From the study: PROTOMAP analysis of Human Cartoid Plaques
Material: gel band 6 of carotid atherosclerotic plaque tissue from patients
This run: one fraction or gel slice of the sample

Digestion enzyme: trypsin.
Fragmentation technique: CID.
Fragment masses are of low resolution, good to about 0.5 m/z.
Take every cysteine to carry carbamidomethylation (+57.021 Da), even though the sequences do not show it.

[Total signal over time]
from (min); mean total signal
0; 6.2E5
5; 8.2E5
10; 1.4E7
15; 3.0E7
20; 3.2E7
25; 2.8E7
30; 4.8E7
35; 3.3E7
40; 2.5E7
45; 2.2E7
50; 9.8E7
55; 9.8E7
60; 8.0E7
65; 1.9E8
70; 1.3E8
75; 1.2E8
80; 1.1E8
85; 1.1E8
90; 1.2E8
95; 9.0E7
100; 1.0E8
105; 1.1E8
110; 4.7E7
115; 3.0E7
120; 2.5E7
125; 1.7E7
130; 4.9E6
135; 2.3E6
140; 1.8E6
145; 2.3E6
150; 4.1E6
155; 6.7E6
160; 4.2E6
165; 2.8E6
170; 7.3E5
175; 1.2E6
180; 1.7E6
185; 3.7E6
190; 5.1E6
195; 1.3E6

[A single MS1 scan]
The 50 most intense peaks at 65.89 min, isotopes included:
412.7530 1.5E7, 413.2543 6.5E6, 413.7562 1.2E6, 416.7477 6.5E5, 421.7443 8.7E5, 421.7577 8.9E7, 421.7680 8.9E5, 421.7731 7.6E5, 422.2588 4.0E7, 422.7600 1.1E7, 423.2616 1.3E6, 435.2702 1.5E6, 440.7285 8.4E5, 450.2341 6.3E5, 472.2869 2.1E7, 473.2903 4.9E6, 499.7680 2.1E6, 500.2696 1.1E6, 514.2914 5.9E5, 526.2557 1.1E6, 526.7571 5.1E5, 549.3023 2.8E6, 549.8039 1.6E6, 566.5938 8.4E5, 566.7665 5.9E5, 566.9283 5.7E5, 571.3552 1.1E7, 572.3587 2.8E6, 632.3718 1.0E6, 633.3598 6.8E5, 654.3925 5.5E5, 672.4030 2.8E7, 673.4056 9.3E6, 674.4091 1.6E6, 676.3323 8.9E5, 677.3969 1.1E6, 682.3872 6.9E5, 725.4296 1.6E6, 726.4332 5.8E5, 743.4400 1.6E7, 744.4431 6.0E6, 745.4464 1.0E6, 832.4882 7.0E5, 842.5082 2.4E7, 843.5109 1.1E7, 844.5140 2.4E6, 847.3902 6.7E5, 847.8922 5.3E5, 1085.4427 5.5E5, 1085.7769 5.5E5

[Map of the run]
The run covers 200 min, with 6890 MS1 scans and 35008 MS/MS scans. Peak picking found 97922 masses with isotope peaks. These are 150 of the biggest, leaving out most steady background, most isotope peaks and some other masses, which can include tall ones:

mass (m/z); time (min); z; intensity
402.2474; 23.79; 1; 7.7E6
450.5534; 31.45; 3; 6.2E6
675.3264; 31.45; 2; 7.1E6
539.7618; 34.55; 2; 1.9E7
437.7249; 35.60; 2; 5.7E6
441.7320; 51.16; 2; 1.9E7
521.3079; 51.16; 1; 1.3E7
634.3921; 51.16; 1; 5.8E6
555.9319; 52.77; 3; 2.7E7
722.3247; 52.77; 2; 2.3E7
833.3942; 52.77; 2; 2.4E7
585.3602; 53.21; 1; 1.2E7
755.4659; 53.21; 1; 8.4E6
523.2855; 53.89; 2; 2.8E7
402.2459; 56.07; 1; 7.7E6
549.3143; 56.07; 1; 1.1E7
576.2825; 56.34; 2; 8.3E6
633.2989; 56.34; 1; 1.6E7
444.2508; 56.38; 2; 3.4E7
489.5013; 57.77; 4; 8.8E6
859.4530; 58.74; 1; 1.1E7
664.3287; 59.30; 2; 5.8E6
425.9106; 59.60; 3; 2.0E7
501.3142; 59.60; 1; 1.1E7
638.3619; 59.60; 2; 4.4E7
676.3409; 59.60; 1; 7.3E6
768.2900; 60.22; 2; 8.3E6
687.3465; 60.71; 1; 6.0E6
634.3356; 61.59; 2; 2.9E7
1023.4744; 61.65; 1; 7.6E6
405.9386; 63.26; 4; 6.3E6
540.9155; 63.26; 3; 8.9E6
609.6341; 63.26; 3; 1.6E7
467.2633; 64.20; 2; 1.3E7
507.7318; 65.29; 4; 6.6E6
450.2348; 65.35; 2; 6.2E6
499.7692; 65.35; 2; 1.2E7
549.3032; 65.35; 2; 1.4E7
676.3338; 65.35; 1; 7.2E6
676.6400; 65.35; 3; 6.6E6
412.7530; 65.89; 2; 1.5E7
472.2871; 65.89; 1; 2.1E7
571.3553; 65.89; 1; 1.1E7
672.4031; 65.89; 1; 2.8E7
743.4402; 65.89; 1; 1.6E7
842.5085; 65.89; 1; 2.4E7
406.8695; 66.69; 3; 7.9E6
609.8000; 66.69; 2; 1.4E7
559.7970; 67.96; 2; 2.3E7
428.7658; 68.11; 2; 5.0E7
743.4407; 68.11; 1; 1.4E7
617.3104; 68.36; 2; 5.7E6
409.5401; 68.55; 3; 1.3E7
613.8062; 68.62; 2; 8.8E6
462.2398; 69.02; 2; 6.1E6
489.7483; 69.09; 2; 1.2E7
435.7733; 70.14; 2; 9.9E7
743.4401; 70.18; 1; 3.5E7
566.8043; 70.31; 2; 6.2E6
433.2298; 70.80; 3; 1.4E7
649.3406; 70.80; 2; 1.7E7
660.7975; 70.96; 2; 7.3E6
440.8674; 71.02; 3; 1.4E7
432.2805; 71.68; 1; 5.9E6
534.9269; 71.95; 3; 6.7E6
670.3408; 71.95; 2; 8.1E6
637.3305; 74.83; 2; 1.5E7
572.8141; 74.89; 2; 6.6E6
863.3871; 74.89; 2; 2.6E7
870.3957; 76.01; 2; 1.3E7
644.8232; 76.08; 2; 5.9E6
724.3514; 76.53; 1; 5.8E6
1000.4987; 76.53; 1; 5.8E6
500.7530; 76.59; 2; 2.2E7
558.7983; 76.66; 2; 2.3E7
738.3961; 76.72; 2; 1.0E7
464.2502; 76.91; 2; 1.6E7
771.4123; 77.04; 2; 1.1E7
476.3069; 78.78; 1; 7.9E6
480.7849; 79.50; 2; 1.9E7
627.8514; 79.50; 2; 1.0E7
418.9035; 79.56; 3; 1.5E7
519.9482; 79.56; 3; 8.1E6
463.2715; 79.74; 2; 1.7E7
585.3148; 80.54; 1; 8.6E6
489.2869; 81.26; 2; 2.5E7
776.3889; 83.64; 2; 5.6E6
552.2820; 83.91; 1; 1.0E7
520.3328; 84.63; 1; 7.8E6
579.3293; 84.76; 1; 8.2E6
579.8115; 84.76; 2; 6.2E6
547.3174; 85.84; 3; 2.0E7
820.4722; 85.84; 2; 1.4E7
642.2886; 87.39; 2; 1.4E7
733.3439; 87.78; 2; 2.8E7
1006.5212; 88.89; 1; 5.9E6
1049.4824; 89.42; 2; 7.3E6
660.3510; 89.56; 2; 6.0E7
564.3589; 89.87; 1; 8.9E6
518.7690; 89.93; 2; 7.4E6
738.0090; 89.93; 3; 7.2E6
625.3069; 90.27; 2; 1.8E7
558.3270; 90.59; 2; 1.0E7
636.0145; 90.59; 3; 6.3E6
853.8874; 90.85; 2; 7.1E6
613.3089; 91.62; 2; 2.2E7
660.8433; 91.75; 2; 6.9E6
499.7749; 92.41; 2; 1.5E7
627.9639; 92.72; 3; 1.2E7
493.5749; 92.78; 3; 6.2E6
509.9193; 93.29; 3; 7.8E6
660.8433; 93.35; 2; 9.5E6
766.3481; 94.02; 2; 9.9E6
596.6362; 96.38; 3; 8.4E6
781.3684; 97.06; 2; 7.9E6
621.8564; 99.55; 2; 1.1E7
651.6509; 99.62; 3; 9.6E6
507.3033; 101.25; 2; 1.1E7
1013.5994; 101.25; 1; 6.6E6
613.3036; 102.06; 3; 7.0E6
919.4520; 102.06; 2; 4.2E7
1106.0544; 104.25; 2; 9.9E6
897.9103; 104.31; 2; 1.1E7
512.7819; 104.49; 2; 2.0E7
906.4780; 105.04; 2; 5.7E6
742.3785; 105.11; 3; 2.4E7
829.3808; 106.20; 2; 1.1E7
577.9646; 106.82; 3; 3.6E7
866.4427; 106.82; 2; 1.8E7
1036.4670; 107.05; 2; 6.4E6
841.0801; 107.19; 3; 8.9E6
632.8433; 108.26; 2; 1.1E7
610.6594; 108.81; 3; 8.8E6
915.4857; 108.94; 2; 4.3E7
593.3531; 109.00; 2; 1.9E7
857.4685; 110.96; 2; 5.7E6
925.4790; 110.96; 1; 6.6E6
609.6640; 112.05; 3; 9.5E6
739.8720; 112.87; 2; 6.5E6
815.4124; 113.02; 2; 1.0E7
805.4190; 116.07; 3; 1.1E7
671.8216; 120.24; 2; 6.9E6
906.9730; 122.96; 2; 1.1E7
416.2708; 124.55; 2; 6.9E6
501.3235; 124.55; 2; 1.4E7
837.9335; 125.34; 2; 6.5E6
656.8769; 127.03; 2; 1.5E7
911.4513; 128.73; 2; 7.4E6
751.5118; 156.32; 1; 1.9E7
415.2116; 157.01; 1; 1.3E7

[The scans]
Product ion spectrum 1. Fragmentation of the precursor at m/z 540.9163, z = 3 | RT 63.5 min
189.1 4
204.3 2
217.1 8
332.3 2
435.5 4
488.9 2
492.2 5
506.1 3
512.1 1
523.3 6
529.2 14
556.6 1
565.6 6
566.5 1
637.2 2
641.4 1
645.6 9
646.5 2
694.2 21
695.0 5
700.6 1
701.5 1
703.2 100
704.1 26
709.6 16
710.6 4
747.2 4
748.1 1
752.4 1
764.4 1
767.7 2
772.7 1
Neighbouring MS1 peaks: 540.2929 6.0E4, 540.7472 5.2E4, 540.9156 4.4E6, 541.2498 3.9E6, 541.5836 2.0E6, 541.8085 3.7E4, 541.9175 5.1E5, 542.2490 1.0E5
Labelled peaks:
ion	m/z
y(2)+	204.3
y(8)++	435.5
y(10)++	565.6
y(11)++	645.6
y(12)++	703.2
y(13)++	767.7
b(2)+	217.1
b(4)+	492.2
b(12)++	709.6
y(12)-H2O++	694.2
a(2)+	189.1
What it could be:
1. SEDCFILDHGKDGK [99%]
From: Gelsolin (GSN, P06396)

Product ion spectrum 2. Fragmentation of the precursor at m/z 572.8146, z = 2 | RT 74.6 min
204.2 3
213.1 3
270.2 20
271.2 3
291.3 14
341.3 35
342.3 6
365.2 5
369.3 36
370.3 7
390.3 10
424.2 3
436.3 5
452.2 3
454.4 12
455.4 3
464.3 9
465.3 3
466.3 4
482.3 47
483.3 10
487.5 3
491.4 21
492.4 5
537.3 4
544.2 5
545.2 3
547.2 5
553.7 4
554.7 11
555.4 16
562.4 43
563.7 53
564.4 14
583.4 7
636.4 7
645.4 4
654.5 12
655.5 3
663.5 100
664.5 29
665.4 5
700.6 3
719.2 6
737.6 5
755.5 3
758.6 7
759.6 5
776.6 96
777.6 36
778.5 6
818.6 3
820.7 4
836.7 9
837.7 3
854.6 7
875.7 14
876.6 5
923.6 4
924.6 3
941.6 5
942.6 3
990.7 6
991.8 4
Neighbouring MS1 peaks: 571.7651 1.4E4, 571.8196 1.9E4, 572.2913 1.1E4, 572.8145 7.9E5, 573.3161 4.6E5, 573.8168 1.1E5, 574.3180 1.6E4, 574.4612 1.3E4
Labelled peaks:
ion	m/z
y(2)+	204.2
y(3)+	291.3
y(4)+	390.3
y(5)+	491.4
y(6)+	562.4
y(7)+	663.5
y(8)+	776.6
y(9)+	875.7
y(10)+	990.7
b(3)+	270.2
b(4)+	369.3
b(5)+	482.3
b(6)+	583.4
b(7)+	654.5
b(8)+	755.5
b(9)+	854.6
b(10)+	941.6
y(7)-H2O+	645.4
y(8)-H2O+	758.6
b(5)-H2O+	464.3
b(7)-H2O+	636.4
b(8)-H2O+	737.6
b(9)-H2O+	836.7
b(10)-H2O+	923.6
a(4)+	341.3
a(5)+	454.4
a(6)+	555.4
precursor-H2O++	563.7
b(4)+ 13C	370.3
b(5)+ 13C	483.3
y(5)+ 13C	492.4
b(7)+ 13C	655.5
y(7)+ 13C	664.5
y(8)+ 13C	777.6
b(9)-H2O+ 13C	837.7
y(9)+ 13C	876.6
b(10)-H2O+ 13C	924.6
b(10)+ 13C	942.6
y(10)+ 13C	991.8
What it could be:
1. GPDVLTATVSGK [99%]
From: Inter-alpha-trypsin inhibitor heavy chain H4 (ITIH4, Q14624)

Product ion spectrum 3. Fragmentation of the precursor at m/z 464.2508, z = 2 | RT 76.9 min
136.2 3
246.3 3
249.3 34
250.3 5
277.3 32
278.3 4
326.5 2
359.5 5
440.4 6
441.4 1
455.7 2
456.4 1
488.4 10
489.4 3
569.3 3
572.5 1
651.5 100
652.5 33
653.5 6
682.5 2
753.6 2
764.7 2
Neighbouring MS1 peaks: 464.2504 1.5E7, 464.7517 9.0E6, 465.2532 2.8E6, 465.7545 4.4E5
Labelled peaks:
ion	m/z
y(2)+	246.3
y(3)+	359.5
y(4)+	488.4
y(5)+	651.5
y(5)++	326.5
b(2)+	277.3
b(3)+	440.4
b(4)+	569.3
b(5)+	682.5
b(6)+	753.6
a(2)+	249.3
b(3)+ 13C	441.4
y(4)+ 13C	489.4
y(5)+ 13C	652.5
What it could be:
1. YLYEIAR [99%]
From: Albumin (ALB, P02768)

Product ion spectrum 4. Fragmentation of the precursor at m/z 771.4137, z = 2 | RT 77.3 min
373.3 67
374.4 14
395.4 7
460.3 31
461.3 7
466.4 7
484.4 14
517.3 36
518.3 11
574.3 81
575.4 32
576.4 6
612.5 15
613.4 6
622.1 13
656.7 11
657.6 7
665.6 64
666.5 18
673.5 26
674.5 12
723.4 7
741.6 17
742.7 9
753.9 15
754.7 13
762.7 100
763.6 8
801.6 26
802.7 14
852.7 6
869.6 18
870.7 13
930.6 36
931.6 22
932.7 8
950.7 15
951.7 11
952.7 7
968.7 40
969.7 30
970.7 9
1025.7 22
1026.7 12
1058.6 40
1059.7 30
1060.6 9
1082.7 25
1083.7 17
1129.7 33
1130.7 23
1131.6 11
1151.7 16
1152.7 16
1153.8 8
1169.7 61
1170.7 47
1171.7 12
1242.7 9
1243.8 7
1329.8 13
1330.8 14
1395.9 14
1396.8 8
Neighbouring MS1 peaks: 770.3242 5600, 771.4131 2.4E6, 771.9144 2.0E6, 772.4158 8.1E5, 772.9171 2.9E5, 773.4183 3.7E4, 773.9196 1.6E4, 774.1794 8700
Labelled peaks:
ion	m/z
y(3)+	373.3
y(4)+	460.3
y(5)+	517.3
y(6)+	574.3
y(7)+	673.5
y(8)+	801.6
y(9)+	930.6
y(10)+	1058.6
y(11)+	1129.7
y(12)+	1242.7
y(12)++	622.1
y(13)+	1329.8
y(13)++	665.6
b(5)+	484.4
b(6)+	612.5
b(7)+	741.6
b(8)+	869.6
b(9)+	968.7
b(10)+	1025.7
b(11)+	1082.7
b(12)+	1169.7
b(14)+	1395.9
b(4)-H2O+	395.4
b(5)-H2O+	466.4
b(7)-H2O+	723.4
b(8)-NH3+	852.7
b(9)-H2O+	950.7
b(12)-H2O+	1151.7
b(12)-NH3+	1152.7
precursor-H2O++	762.7
y(3)+ 13C	374.4
y(4)+ 13C	461.3
y(5)+ 13C	518.3
y(6)+ 13C	575.4
b(6)+ 13C	613.4
y(7)+ 13C	674.5
b(7)+ 13C	742.7
y(8)+ 13C	802.7
y(9)+ 13C	931.6
b(9)-H2O+ 13C	951.7
b(9)+ 13C	969.7
b(10)+ 13C	1026.7
y(10)+ 13C	1059.7
b(11)+ 13C	1083.7
y(11)+ 13C	1130.7
b(12)-NH3+ 13C	1153.8
b(12)+ 13C	1170.7
y(12)+ 13C	1243.8
y(13)+ 13C	1330.8
b(14)+ 13C	1396.8
What it could be:
1. VLSLAQEQVGGSPEK [99%]
From: Complement C4-B (C4B, P0C0L5) (or a close relative)

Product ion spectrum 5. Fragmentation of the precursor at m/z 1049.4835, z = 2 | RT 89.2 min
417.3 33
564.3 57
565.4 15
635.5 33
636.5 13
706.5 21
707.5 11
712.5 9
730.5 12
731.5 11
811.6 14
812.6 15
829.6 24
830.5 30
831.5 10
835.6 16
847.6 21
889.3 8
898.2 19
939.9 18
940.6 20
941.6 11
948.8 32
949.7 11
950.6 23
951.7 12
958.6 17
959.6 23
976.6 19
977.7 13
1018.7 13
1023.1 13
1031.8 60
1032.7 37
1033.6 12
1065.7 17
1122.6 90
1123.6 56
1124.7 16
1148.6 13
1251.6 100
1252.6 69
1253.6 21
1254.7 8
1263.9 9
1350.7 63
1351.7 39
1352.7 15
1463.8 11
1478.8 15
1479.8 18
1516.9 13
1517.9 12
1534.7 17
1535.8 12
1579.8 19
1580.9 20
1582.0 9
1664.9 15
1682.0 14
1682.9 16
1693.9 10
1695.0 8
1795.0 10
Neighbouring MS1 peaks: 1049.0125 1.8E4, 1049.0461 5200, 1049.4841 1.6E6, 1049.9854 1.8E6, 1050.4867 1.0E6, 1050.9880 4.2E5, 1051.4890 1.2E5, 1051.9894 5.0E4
Labelled peaks:
ion	m/z
y(3)+	417.3
y(4)+	564.3
y(5)+	635.5
y(6)+	706.5
y(7)+	835.6
y(8)+	950.6
y(9)+	1065.7
y(10)+	1122.6
y(11)+	1251.6
y(12)+	1350.7
y(13)+	1478.8
y(14)+	1579.8
y(15)+	1693.9
y(16)+	1795.0
y(16)++	898.2
y(17)++	948.8
b(9)+	976.6
b(11)+	1148.6
b(14)+	1463.8
b(15)+	1534.7
b(7)-H2O+	730.5
b(8)-H2O+	829.6
b(8)-NH3+	830.5
b(9)-H2O+	958.6
b(9)-NH3+	959.6
b(8)+ or y(15)++	847.6
y(4)+ 13C	565.4
y(5)+ 13C	636.5
y(6)+ 13C	707.5
b(8)-NH3+ 13C	831.5
y(8)+ 13C	951.7
b(9)+ 13C	977.7
y(10)+ 13C	1123.6
y(11)+ 13C	1252.6
y(12)+ 13C	1351.7
b(15)+ 13C	1535.8
y(14)+ 13C	1580.9
y(15)+ 13C	1695.0
What it could be:
1. TTTTNTQVEGDDEAAFLER [99%]
From: Caldesmon (CALD1, Q05682)

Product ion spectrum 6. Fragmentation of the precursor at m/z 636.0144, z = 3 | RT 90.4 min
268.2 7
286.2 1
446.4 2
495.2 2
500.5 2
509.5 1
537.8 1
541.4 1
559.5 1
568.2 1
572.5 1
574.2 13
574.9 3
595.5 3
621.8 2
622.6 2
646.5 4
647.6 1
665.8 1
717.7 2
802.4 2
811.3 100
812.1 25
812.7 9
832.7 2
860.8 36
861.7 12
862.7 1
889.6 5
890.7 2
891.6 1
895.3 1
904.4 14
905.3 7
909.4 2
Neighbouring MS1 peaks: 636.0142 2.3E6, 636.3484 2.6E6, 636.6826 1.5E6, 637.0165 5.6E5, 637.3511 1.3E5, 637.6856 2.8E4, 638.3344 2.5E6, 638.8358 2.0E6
Labelled peaks:
ion	m/z
y(6)+	646.5
y(7)+	717.7
y(8)+	832.7
y(9)+	889.6
y(10)++	495.2
y(16)++	811.3
y(17)++	860.8
y(17)+++	574.2
y(18)++	904.4
b(3)-H2O+	268.2
b(10)-H2O++	500.5
y(6)+ 13C	647.6
y(9)+ 13C	890.7
What it could be:
1. VSVPTHPEAVGDASLTVVK [99%]
From: Versican core protein (VCAN, P13611)

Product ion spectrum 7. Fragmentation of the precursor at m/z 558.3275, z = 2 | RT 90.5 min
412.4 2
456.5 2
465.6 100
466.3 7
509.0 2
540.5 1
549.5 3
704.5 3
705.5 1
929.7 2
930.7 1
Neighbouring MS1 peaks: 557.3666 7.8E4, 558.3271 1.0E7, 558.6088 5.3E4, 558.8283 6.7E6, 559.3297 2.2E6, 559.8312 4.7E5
Labelled peaks:
ion	m/z
y(4)+	456.5
y(6)+	704.5
y(9)+	929.7
y(9)++	465.6
b(5)+	412.4
precursor-H2O++	549.5
y(6)+ 13C	705.5
y(9)+ 13C	930.7
What it could be:
1. VSPGAFTPLVK [90%]
From: Decorin (DCN, P07585)

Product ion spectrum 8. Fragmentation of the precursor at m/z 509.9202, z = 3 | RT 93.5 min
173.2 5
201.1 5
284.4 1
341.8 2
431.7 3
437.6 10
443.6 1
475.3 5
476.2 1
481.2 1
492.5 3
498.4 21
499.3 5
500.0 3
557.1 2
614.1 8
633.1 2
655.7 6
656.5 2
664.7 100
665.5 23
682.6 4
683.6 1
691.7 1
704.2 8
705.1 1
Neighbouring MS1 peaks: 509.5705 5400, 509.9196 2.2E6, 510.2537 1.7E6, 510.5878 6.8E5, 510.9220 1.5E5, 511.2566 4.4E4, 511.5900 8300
Labelled peaks:
ion	m/z
y(9)++	557.1
y(10)++	614.1
y(11)++	664.7
b(2)+	201.1
a(2)+	173.2
y(11)-H2O+++ or y(11)-NH3+++	437.6
What it could be:
1. SLTNDWEDHLAVK [99%]
From: Heat shock protein HSP 90-alpha (HSP90AA1, P07900) (or a close relative)

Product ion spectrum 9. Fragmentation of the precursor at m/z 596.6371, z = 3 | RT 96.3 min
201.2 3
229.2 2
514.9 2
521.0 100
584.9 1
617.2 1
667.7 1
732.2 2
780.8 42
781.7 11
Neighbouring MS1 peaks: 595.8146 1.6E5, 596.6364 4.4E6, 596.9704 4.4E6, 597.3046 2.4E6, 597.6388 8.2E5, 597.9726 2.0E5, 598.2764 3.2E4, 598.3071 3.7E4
Labelled peaks:
ion	m/z
y(12)++	732.2
y(13)++	780.8
y(13)+++	521.0
b(2)+	229.2
a(2)+	201.2
What it could be:
1. DLPETLNELHLDHNK [90%]
From: Biglycan (BGN, P21810)

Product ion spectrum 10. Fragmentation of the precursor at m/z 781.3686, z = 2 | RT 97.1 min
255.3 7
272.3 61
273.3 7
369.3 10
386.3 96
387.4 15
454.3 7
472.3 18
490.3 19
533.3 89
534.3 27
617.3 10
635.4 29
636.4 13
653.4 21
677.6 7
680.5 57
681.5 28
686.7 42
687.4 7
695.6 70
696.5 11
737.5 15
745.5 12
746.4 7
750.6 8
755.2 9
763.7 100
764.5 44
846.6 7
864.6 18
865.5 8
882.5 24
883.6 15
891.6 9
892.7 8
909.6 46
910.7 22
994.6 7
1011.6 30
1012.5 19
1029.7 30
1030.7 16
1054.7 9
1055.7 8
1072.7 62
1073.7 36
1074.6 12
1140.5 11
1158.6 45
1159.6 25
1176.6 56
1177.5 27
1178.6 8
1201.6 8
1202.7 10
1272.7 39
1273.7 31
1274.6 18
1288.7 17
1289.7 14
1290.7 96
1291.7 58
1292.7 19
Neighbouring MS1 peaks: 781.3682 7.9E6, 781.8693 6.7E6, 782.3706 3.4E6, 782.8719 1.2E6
Labelled peaks:
ion	m/z
y(2)+	272.3
y(3)+	386.3
y(4)+	533.3
y(5)+	680.5
y(7)+	909.6
y(8)+	1072.7
y(9)+	1201.6
y(10)+	1288.7
y(11)++	695.6
b(5)+	490.3
b(6)+	653.4
b(8)+	882.5
b(9)+	1029.7
b(10)+	1176.6
b(11)+	1290.7
y(2)-NH3+	255.3
y(3)-NH3+	369.3
y(7)-H2O+	891.6
b(5)-H2O+	472.3
b(6)-H2O+	635.4
b(8)-H2O+	864.6
b(9)-H2O+	1011.6
b(10)-H2O+	1158.6
b(11)-H2O+	1272.7
y(3)+ 13C	387.4
y(4)+ 13C	534.3
b(6)-H2O+ 13C	636.4
y(5)+ 13C	681.5
b(8)+ 13C	883.6
y(7)+ 13C	910.7
b(9)+ 13C	1030.7
y(8)+ 13C	1073.7
b(10)+ 13C	1177.5
b(11)-H2O+ 13C	1273.7
y(10)+ 13C	1289.7
b(11)+ 13C	1291.7
What it could be:
1. TATSEYQTFFNPR [99%]
From: Prothrombin (F2, P00734)

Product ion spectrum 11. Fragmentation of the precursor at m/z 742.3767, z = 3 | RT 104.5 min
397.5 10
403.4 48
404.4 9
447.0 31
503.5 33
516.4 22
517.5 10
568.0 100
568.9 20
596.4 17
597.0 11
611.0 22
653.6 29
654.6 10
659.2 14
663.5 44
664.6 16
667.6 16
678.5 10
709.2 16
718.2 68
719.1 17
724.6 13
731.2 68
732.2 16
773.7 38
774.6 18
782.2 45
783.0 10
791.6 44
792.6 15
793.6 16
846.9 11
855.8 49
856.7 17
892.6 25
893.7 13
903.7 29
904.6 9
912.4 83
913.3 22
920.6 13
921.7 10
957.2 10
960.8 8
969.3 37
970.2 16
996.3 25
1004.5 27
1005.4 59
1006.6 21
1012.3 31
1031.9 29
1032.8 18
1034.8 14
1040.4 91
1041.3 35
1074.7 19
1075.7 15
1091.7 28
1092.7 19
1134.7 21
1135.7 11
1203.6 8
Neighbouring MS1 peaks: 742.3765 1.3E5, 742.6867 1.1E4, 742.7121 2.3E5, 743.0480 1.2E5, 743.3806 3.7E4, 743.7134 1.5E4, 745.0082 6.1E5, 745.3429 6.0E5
Labelled peaks:
ion	m/z
y(4)+	403.4
y(5)+	516.4
y(6)+	663.5
y(7)+	791.6
y(8)+	920.6
y(9)+	1034.8
y(10)+	1091.7
y(11)++	611.0
y(12)++	667.6
b(7)+	793.6
b(7)++	397.5
b(8)+	892.6
b(8)++	447.0
b(9)++	503.5
b(10)+	1134.7
b(10)++	568.0
b(11)++	596.4
b(12)++	653.6
b(13)++	718.2
b(14)++	782.2
b(15)++	855.8
b(16)++	912.4
b(17)++	969.3
b(18)++	1004.5
b(19)++	1040.4
y(10)-NH3+	1074.7
y(4)+ 13C	404.4
y(5)+ 13C	517.5
y(6)+ 13C	664.6
y(7)+ 13C	792.6
b(8)+ 13C	893.7
y(8)+ 13C	921.7
y(10)-NH3+ 13C	1075.7
y(10)+ 13C	1092.7
b(10)+ 13C	1135.7
What it could be:
1. LGEHNIEVLEGNEQFINAAK [99%]
From: Serine protease 1 (PRSS1, P07477) (or a close relative)

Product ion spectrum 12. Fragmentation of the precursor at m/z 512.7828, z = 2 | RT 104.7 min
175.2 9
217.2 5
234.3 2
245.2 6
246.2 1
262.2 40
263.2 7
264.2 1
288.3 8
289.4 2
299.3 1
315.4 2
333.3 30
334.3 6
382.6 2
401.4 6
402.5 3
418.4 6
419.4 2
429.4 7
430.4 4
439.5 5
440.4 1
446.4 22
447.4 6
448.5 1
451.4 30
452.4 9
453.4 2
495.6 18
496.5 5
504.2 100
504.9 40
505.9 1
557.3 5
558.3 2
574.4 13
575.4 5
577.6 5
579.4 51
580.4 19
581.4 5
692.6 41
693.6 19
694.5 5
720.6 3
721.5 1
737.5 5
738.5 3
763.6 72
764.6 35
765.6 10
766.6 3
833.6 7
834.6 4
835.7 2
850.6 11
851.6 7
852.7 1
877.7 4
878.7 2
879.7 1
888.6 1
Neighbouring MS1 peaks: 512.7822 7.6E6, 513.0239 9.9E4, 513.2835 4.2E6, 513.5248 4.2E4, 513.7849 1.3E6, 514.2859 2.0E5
Labelled peaks:
ion	m/z
y(1)+	175.2
y(2)+	288.3
y(3)+	451.4
y(4)+	579.4
y(5)+	692.6
y(6)+	763.6
y(7)+	877.7
y(7)++	439.5
b(2)+	262.2
b(3)+	333.3
b(4)+	446.4
b(5)+	574.4
b(6)+	737.5
b(7)+	850.6
b(2)-NH3+	245.2
b(4)-NH3+	429.4
b(6)-NH3+	720.6
b(7)-NH3+	833.6
a(2)+	234.3
a(4)+	418.4
precursor-H2O++	504.2
b(4)+ 13C	447.4
y(3)+ 13C	452.4
b(5)+ 13C	575.4
y(4)+ 13C	580.4
y(5)+ 13C	693.6
b(6)-NH3+ 13C	721.5
b(6)+ 13C	738.5
y(6)+ 13C	764.6
b(7)-NH3+ 13C	834.6
b(7)+ 13C	851.6
y(7)+ 13C	878.7
What it could be:
1. FNALQYLR [99%]
From: Lumican (LUM, P51884)

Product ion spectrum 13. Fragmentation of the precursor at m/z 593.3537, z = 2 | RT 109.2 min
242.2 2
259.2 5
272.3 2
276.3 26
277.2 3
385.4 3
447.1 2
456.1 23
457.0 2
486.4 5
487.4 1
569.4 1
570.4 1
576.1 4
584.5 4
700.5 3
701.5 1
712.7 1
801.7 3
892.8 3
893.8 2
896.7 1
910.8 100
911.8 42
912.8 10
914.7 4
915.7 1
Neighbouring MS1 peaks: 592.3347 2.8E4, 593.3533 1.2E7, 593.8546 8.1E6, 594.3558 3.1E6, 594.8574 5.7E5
Labelled peaks:
ion	m/z
y(2)+	272.3
y(3)+	385.4
y(4)+	486.4
y(8)+	910.8
y(8)++	456.1
b(2)+	276.3
b(6)+	700.5
b(7)+	801.7
b(8)+	914.7
y(8)-H2O++	447.1
b(2)-NH3+	259.2
b(5)-H2O+	569.4
b(8)-H2O+	896.7
precursor-H2O++	584.5
y(4)+ 13C	487.4
b(6)+ 13C	701.5
y(8)+ 13C	911.8
b(8)+ 13C	915.7
What it could be:
1. FQPTLLTLPR [99%]
From: Plasma protease C1 inhibitor (SERPING1, P05155)

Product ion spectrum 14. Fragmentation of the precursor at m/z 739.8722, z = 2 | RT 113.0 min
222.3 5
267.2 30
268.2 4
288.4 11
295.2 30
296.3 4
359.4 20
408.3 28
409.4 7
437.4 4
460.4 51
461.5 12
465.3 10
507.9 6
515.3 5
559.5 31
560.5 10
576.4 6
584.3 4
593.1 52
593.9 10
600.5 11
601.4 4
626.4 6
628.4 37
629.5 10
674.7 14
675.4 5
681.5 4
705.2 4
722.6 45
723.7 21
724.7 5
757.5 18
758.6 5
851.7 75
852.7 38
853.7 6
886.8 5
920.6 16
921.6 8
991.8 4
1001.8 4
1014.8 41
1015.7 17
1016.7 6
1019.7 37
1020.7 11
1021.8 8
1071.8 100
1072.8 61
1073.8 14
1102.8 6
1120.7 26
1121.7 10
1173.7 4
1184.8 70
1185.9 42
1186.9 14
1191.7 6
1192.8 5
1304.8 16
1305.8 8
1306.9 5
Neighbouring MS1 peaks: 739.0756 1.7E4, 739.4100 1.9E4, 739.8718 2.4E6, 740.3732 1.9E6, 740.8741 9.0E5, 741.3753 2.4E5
Labelled peaks:
ion	m/z
y(2)+	288.4
y(3)+	359.4
y(4)+	460.4
y(5)+	559.5
y(6)+	722.6
y(7)+	851.7
y(8)+	1014.8
y(8)++	507.9
y(9)+	1071.8
y(10)+	1184.8
y(10)++	593.1
y(11)++	674.7
b(2)+	295.2
b(3)+	408.3
b(4)+	465.3
b(5)+	628.4
b(6)+	757.5
b(7)+	920.6
b(8)+	1019.7
b(9)+	1120.7
b(10)+	1191.7
b(11)+	1304.8
b(9)-H2O+	1102.8
b(10)-H2O+	1173.7
a(2)+	267.2
a(4)+	437.4
a(5)+	600.5
b(3)+ 13C	409.4
y(4)+ 13C	461.5
y(5)+ 13C	560.5
b(5)+ 13C	629.5
y(6)+ 13C	723.7
b(6)+ 13C	758.6
y(7)+ 13C	852.7
b(7)+ 13C	921.6
y(8)+ 13C	1015.7
b(8)+ 13C	1020.7
y(9)+ 13C	1072.8
b(9)+ 13C	1121.7
y(10)+ 13C	1185.9
b(10)+ 13C	1192.8
b(11)+ 13C	1305.8
What it could be:
1. MYLGYEYVTAIR [99%]
From: Serotransferrin (TF, P02787)

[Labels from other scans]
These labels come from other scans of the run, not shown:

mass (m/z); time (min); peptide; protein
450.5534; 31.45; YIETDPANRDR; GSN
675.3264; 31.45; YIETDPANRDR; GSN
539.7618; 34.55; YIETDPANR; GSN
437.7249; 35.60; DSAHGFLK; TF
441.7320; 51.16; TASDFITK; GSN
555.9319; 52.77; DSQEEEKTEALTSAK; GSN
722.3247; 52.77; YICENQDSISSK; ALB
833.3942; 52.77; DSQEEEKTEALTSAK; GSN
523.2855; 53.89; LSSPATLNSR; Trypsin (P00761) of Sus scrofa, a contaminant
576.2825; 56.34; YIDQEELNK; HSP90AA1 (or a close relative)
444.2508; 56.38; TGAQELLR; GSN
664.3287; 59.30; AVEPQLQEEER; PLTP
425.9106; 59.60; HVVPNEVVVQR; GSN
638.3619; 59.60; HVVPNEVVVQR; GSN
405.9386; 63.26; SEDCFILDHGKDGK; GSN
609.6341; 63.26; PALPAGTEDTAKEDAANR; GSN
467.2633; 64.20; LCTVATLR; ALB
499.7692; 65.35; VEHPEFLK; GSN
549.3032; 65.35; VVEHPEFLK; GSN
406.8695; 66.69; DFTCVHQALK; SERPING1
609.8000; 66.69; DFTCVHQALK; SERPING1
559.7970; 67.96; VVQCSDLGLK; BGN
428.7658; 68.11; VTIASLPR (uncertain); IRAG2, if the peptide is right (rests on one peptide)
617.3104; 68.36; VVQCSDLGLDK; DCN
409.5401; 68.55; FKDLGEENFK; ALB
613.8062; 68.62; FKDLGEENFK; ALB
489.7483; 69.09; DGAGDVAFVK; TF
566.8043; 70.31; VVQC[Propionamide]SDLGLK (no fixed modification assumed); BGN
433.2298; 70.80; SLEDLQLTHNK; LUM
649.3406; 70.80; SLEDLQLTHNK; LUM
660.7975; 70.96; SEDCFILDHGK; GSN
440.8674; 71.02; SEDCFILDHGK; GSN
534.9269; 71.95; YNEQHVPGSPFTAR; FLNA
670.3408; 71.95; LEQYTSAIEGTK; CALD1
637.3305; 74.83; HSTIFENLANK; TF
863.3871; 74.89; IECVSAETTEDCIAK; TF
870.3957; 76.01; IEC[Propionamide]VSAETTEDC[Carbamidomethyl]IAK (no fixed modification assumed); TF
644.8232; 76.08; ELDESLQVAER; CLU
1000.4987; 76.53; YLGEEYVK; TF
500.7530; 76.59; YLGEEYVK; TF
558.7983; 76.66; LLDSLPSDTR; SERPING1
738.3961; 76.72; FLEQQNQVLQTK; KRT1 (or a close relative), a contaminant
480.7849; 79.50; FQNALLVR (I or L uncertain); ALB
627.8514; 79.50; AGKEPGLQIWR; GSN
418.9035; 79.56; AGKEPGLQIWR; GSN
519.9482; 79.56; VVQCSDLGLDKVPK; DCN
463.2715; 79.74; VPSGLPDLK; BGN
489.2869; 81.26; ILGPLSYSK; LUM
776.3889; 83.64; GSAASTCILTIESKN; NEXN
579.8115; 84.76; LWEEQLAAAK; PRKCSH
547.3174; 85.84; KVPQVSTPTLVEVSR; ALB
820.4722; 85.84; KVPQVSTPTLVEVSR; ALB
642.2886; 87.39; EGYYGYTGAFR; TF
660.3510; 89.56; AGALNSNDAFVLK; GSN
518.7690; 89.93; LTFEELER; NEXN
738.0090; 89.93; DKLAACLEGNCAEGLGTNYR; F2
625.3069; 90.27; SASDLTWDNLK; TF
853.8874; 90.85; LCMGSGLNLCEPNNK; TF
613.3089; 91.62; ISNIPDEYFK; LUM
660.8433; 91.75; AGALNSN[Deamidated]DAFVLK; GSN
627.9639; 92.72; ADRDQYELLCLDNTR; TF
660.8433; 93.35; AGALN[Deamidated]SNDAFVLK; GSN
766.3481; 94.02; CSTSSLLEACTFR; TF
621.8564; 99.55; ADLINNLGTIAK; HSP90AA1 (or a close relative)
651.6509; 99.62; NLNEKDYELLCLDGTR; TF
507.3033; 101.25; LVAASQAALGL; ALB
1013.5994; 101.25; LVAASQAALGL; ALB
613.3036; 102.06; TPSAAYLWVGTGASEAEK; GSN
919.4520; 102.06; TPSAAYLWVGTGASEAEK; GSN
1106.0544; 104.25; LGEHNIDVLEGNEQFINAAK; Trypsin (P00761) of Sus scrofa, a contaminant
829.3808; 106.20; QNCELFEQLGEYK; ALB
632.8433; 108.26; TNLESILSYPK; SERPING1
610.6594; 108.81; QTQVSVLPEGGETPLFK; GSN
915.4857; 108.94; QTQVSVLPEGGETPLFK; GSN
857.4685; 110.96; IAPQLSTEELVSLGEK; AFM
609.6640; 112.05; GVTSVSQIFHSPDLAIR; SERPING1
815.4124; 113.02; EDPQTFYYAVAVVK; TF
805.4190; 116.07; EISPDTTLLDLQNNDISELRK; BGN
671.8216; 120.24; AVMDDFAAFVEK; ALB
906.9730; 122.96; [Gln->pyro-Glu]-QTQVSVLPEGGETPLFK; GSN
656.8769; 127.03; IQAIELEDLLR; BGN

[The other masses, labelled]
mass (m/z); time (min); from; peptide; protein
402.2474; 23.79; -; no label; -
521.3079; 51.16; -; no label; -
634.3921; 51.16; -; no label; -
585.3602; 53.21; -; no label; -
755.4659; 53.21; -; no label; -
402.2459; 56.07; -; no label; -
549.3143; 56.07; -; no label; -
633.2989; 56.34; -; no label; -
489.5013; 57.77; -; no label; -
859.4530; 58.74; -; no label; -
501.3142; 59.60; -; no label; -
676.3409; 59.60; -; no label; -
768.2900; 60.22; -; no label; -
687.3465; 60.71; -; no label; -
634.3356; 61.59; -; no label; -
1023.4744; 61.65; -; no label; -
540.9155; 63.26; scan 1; SEDCFILDHGKDGK; GSN
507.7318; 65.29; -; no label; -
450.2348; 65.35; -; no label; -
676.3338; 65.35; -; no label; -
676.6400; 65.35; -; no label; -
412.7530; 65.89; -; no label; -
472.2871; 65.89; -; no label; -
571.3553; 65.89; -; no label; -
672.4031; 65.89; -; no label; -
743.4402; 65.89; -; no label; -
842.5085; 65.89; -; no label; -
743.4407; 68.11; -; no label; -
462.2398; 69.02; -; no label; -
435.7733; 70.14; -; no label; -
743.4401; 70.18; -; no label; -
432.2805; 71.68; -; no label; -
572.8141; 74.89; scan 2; GPDVLTATVSGK; ITIH4
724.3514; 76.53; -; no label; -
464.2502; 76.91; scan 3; YLYEIAR; ALB
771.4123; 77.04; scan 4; VLSLAQEQVGGSPEK; C4B (or a close relative)
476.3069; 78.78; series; likely an ethoxylated polymer, one of a series with steps of C2H4O; -
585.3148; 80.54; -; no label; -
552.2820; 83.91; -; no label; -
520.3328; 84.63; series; likely an ethoxylated polymer, one of a series with steps of C2H4O; -
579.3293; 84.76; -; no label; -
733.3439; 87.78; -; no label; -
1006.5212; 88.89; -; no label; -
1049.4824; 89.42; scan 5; TTTTNTQVEGDDEAAFLER; CALD1
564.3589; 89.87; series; likely an ethoxylated polymer, one of a series with steps of C2H4O; -
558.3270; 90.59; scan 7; VSPGAFTPLVK; DCN
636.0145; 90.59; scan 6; VSVPTHPEAVGDASLTVVK; VCAN
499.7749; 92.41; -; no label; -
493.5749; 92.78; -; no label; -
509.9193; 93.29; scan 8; SLTNDWEDHLAVK; HSP90AA1 (or a close relative)
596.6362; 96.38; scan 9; DLPETLNELHLDHNK; BGN
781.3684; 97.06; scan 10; TATSEYQTFFNPR; F2
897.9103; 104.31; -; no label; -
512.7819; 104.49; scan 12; FNALQYLR; LUM
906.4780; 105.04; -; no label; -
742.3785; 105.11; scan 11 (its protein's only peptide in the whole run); LGEHNIEVLEGNEQFINAAK; PRSS1 (or a close relative) (rests on one peptide)
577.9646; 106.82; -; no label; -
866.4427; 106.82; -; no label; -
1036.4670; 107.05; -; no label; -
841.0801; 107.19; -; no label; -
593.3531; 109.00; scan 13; FQPTLLTLPR; SERPING1
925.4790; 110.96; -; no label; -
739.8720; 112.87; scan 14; MYLGYEYVTAIR; TF
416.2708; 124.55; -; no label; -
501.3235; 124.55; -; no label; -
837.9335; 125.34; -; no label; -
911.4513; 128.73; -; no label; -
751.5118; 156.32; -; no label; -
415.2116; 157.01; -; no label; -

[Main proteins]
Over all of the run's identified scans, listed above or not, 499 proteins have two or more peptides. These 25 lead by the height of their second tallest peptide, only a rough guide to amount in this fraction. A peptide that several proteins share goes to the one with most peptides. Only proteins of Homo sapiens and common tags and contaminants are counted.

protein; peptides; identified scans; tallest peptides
Gelsolin (GSN, P06396); 85; 578; 6.0E7 4.4E7 4.3E7
Trypsin (P00761, Sus scrofa), a common contaminant; 16; 102; 8.9E7 4.1E7 2.8E7
Serotransferrin (TF, P02787); 69; 502; 3.6E7 2.6E7 2.5E7
Albumin (ALB, P02768); 52; 467; 2.8E7 2.3E7 2.0E7
Lumican (LUM, P51884); 17; 125; 2.5E7 2.2E7 2.0E7
Plasma protease C1 inhibitor (SERPING1, P05155); 28; 159; 2.3E7 1.9E7 1.4E7
Biglycan (BGN, P21810); 33; 156; 2.3E7 1.7E7 1.5E7
Heat shock protein HSP 90-alpha (HSP90AA1, P07900); 49; 150; 1.9E7 1.1E7 8.3E6
Decorin (DCN, P07585); 20; 87; 1.0E7 8.1E6 5.7E6
Nexilin (NEXN, Q0ZGT2); 45; 209; 7.5E6 7.4E6 5.6E6
Caldesmon (CALD1, Q05682); 43; 143; 8.1E6 7.3E6 4.9E6
Prothrombin (F2, P00734); 41; 192; 7.9E6 7.2E6 6.3E6
Inter-alpha-trypsin inhibitor heavy chain H4 (ITIH4, Q14624); 29; 110; 6.6E6 5.4E6 4.2E6
Filamin-A (FLNA, P21333); 98; 292; 6.7E6 5.3E6 4.8E6
Clusterin (CLU, P10909); 16; 59; 5.9E6 5.3E6 3.0E6
Vitronectin (VTN, P04004); 12; 32; 5.9E6 5.2E6 1.4E6
Vinculin (VCL, P18206); 52; 154; 5.4E6 5.1E6 4.3E6
Complement C4-B (C4B, P0C0L5); 35; 96; 1.1E7 5.0E6 3.4E6
Vitamin K-dependent protein S (PROS1, P07225); 28; 115; 5.2E6 4.9E6 4.8E6
Versican core protein (VCAN, P13611); 20; 53; 6.3E6 4.9E6 4.8E6
Afamin (AFM, P43652); 24; 96; 5.7E6 4.7E6 4.4E6
Keratin, type II cytoskeletal 1 (KRT1, P04264), a common contaminant; 37; 161; 1.0E7 4.6E6 4.2E6
Actin, cytoplasmic 2 (ACTG1, P63261); 16; 76; 5.4E6 4.5E6 2.3E6
Alpha-actinin-4 (ACTN4, O43707); 52; 185; 5.6E6 4.4E6 3.0E6
Periostin (POSTN, Q15063); 48; 160; 9.0E6 4.3E6 3.4E6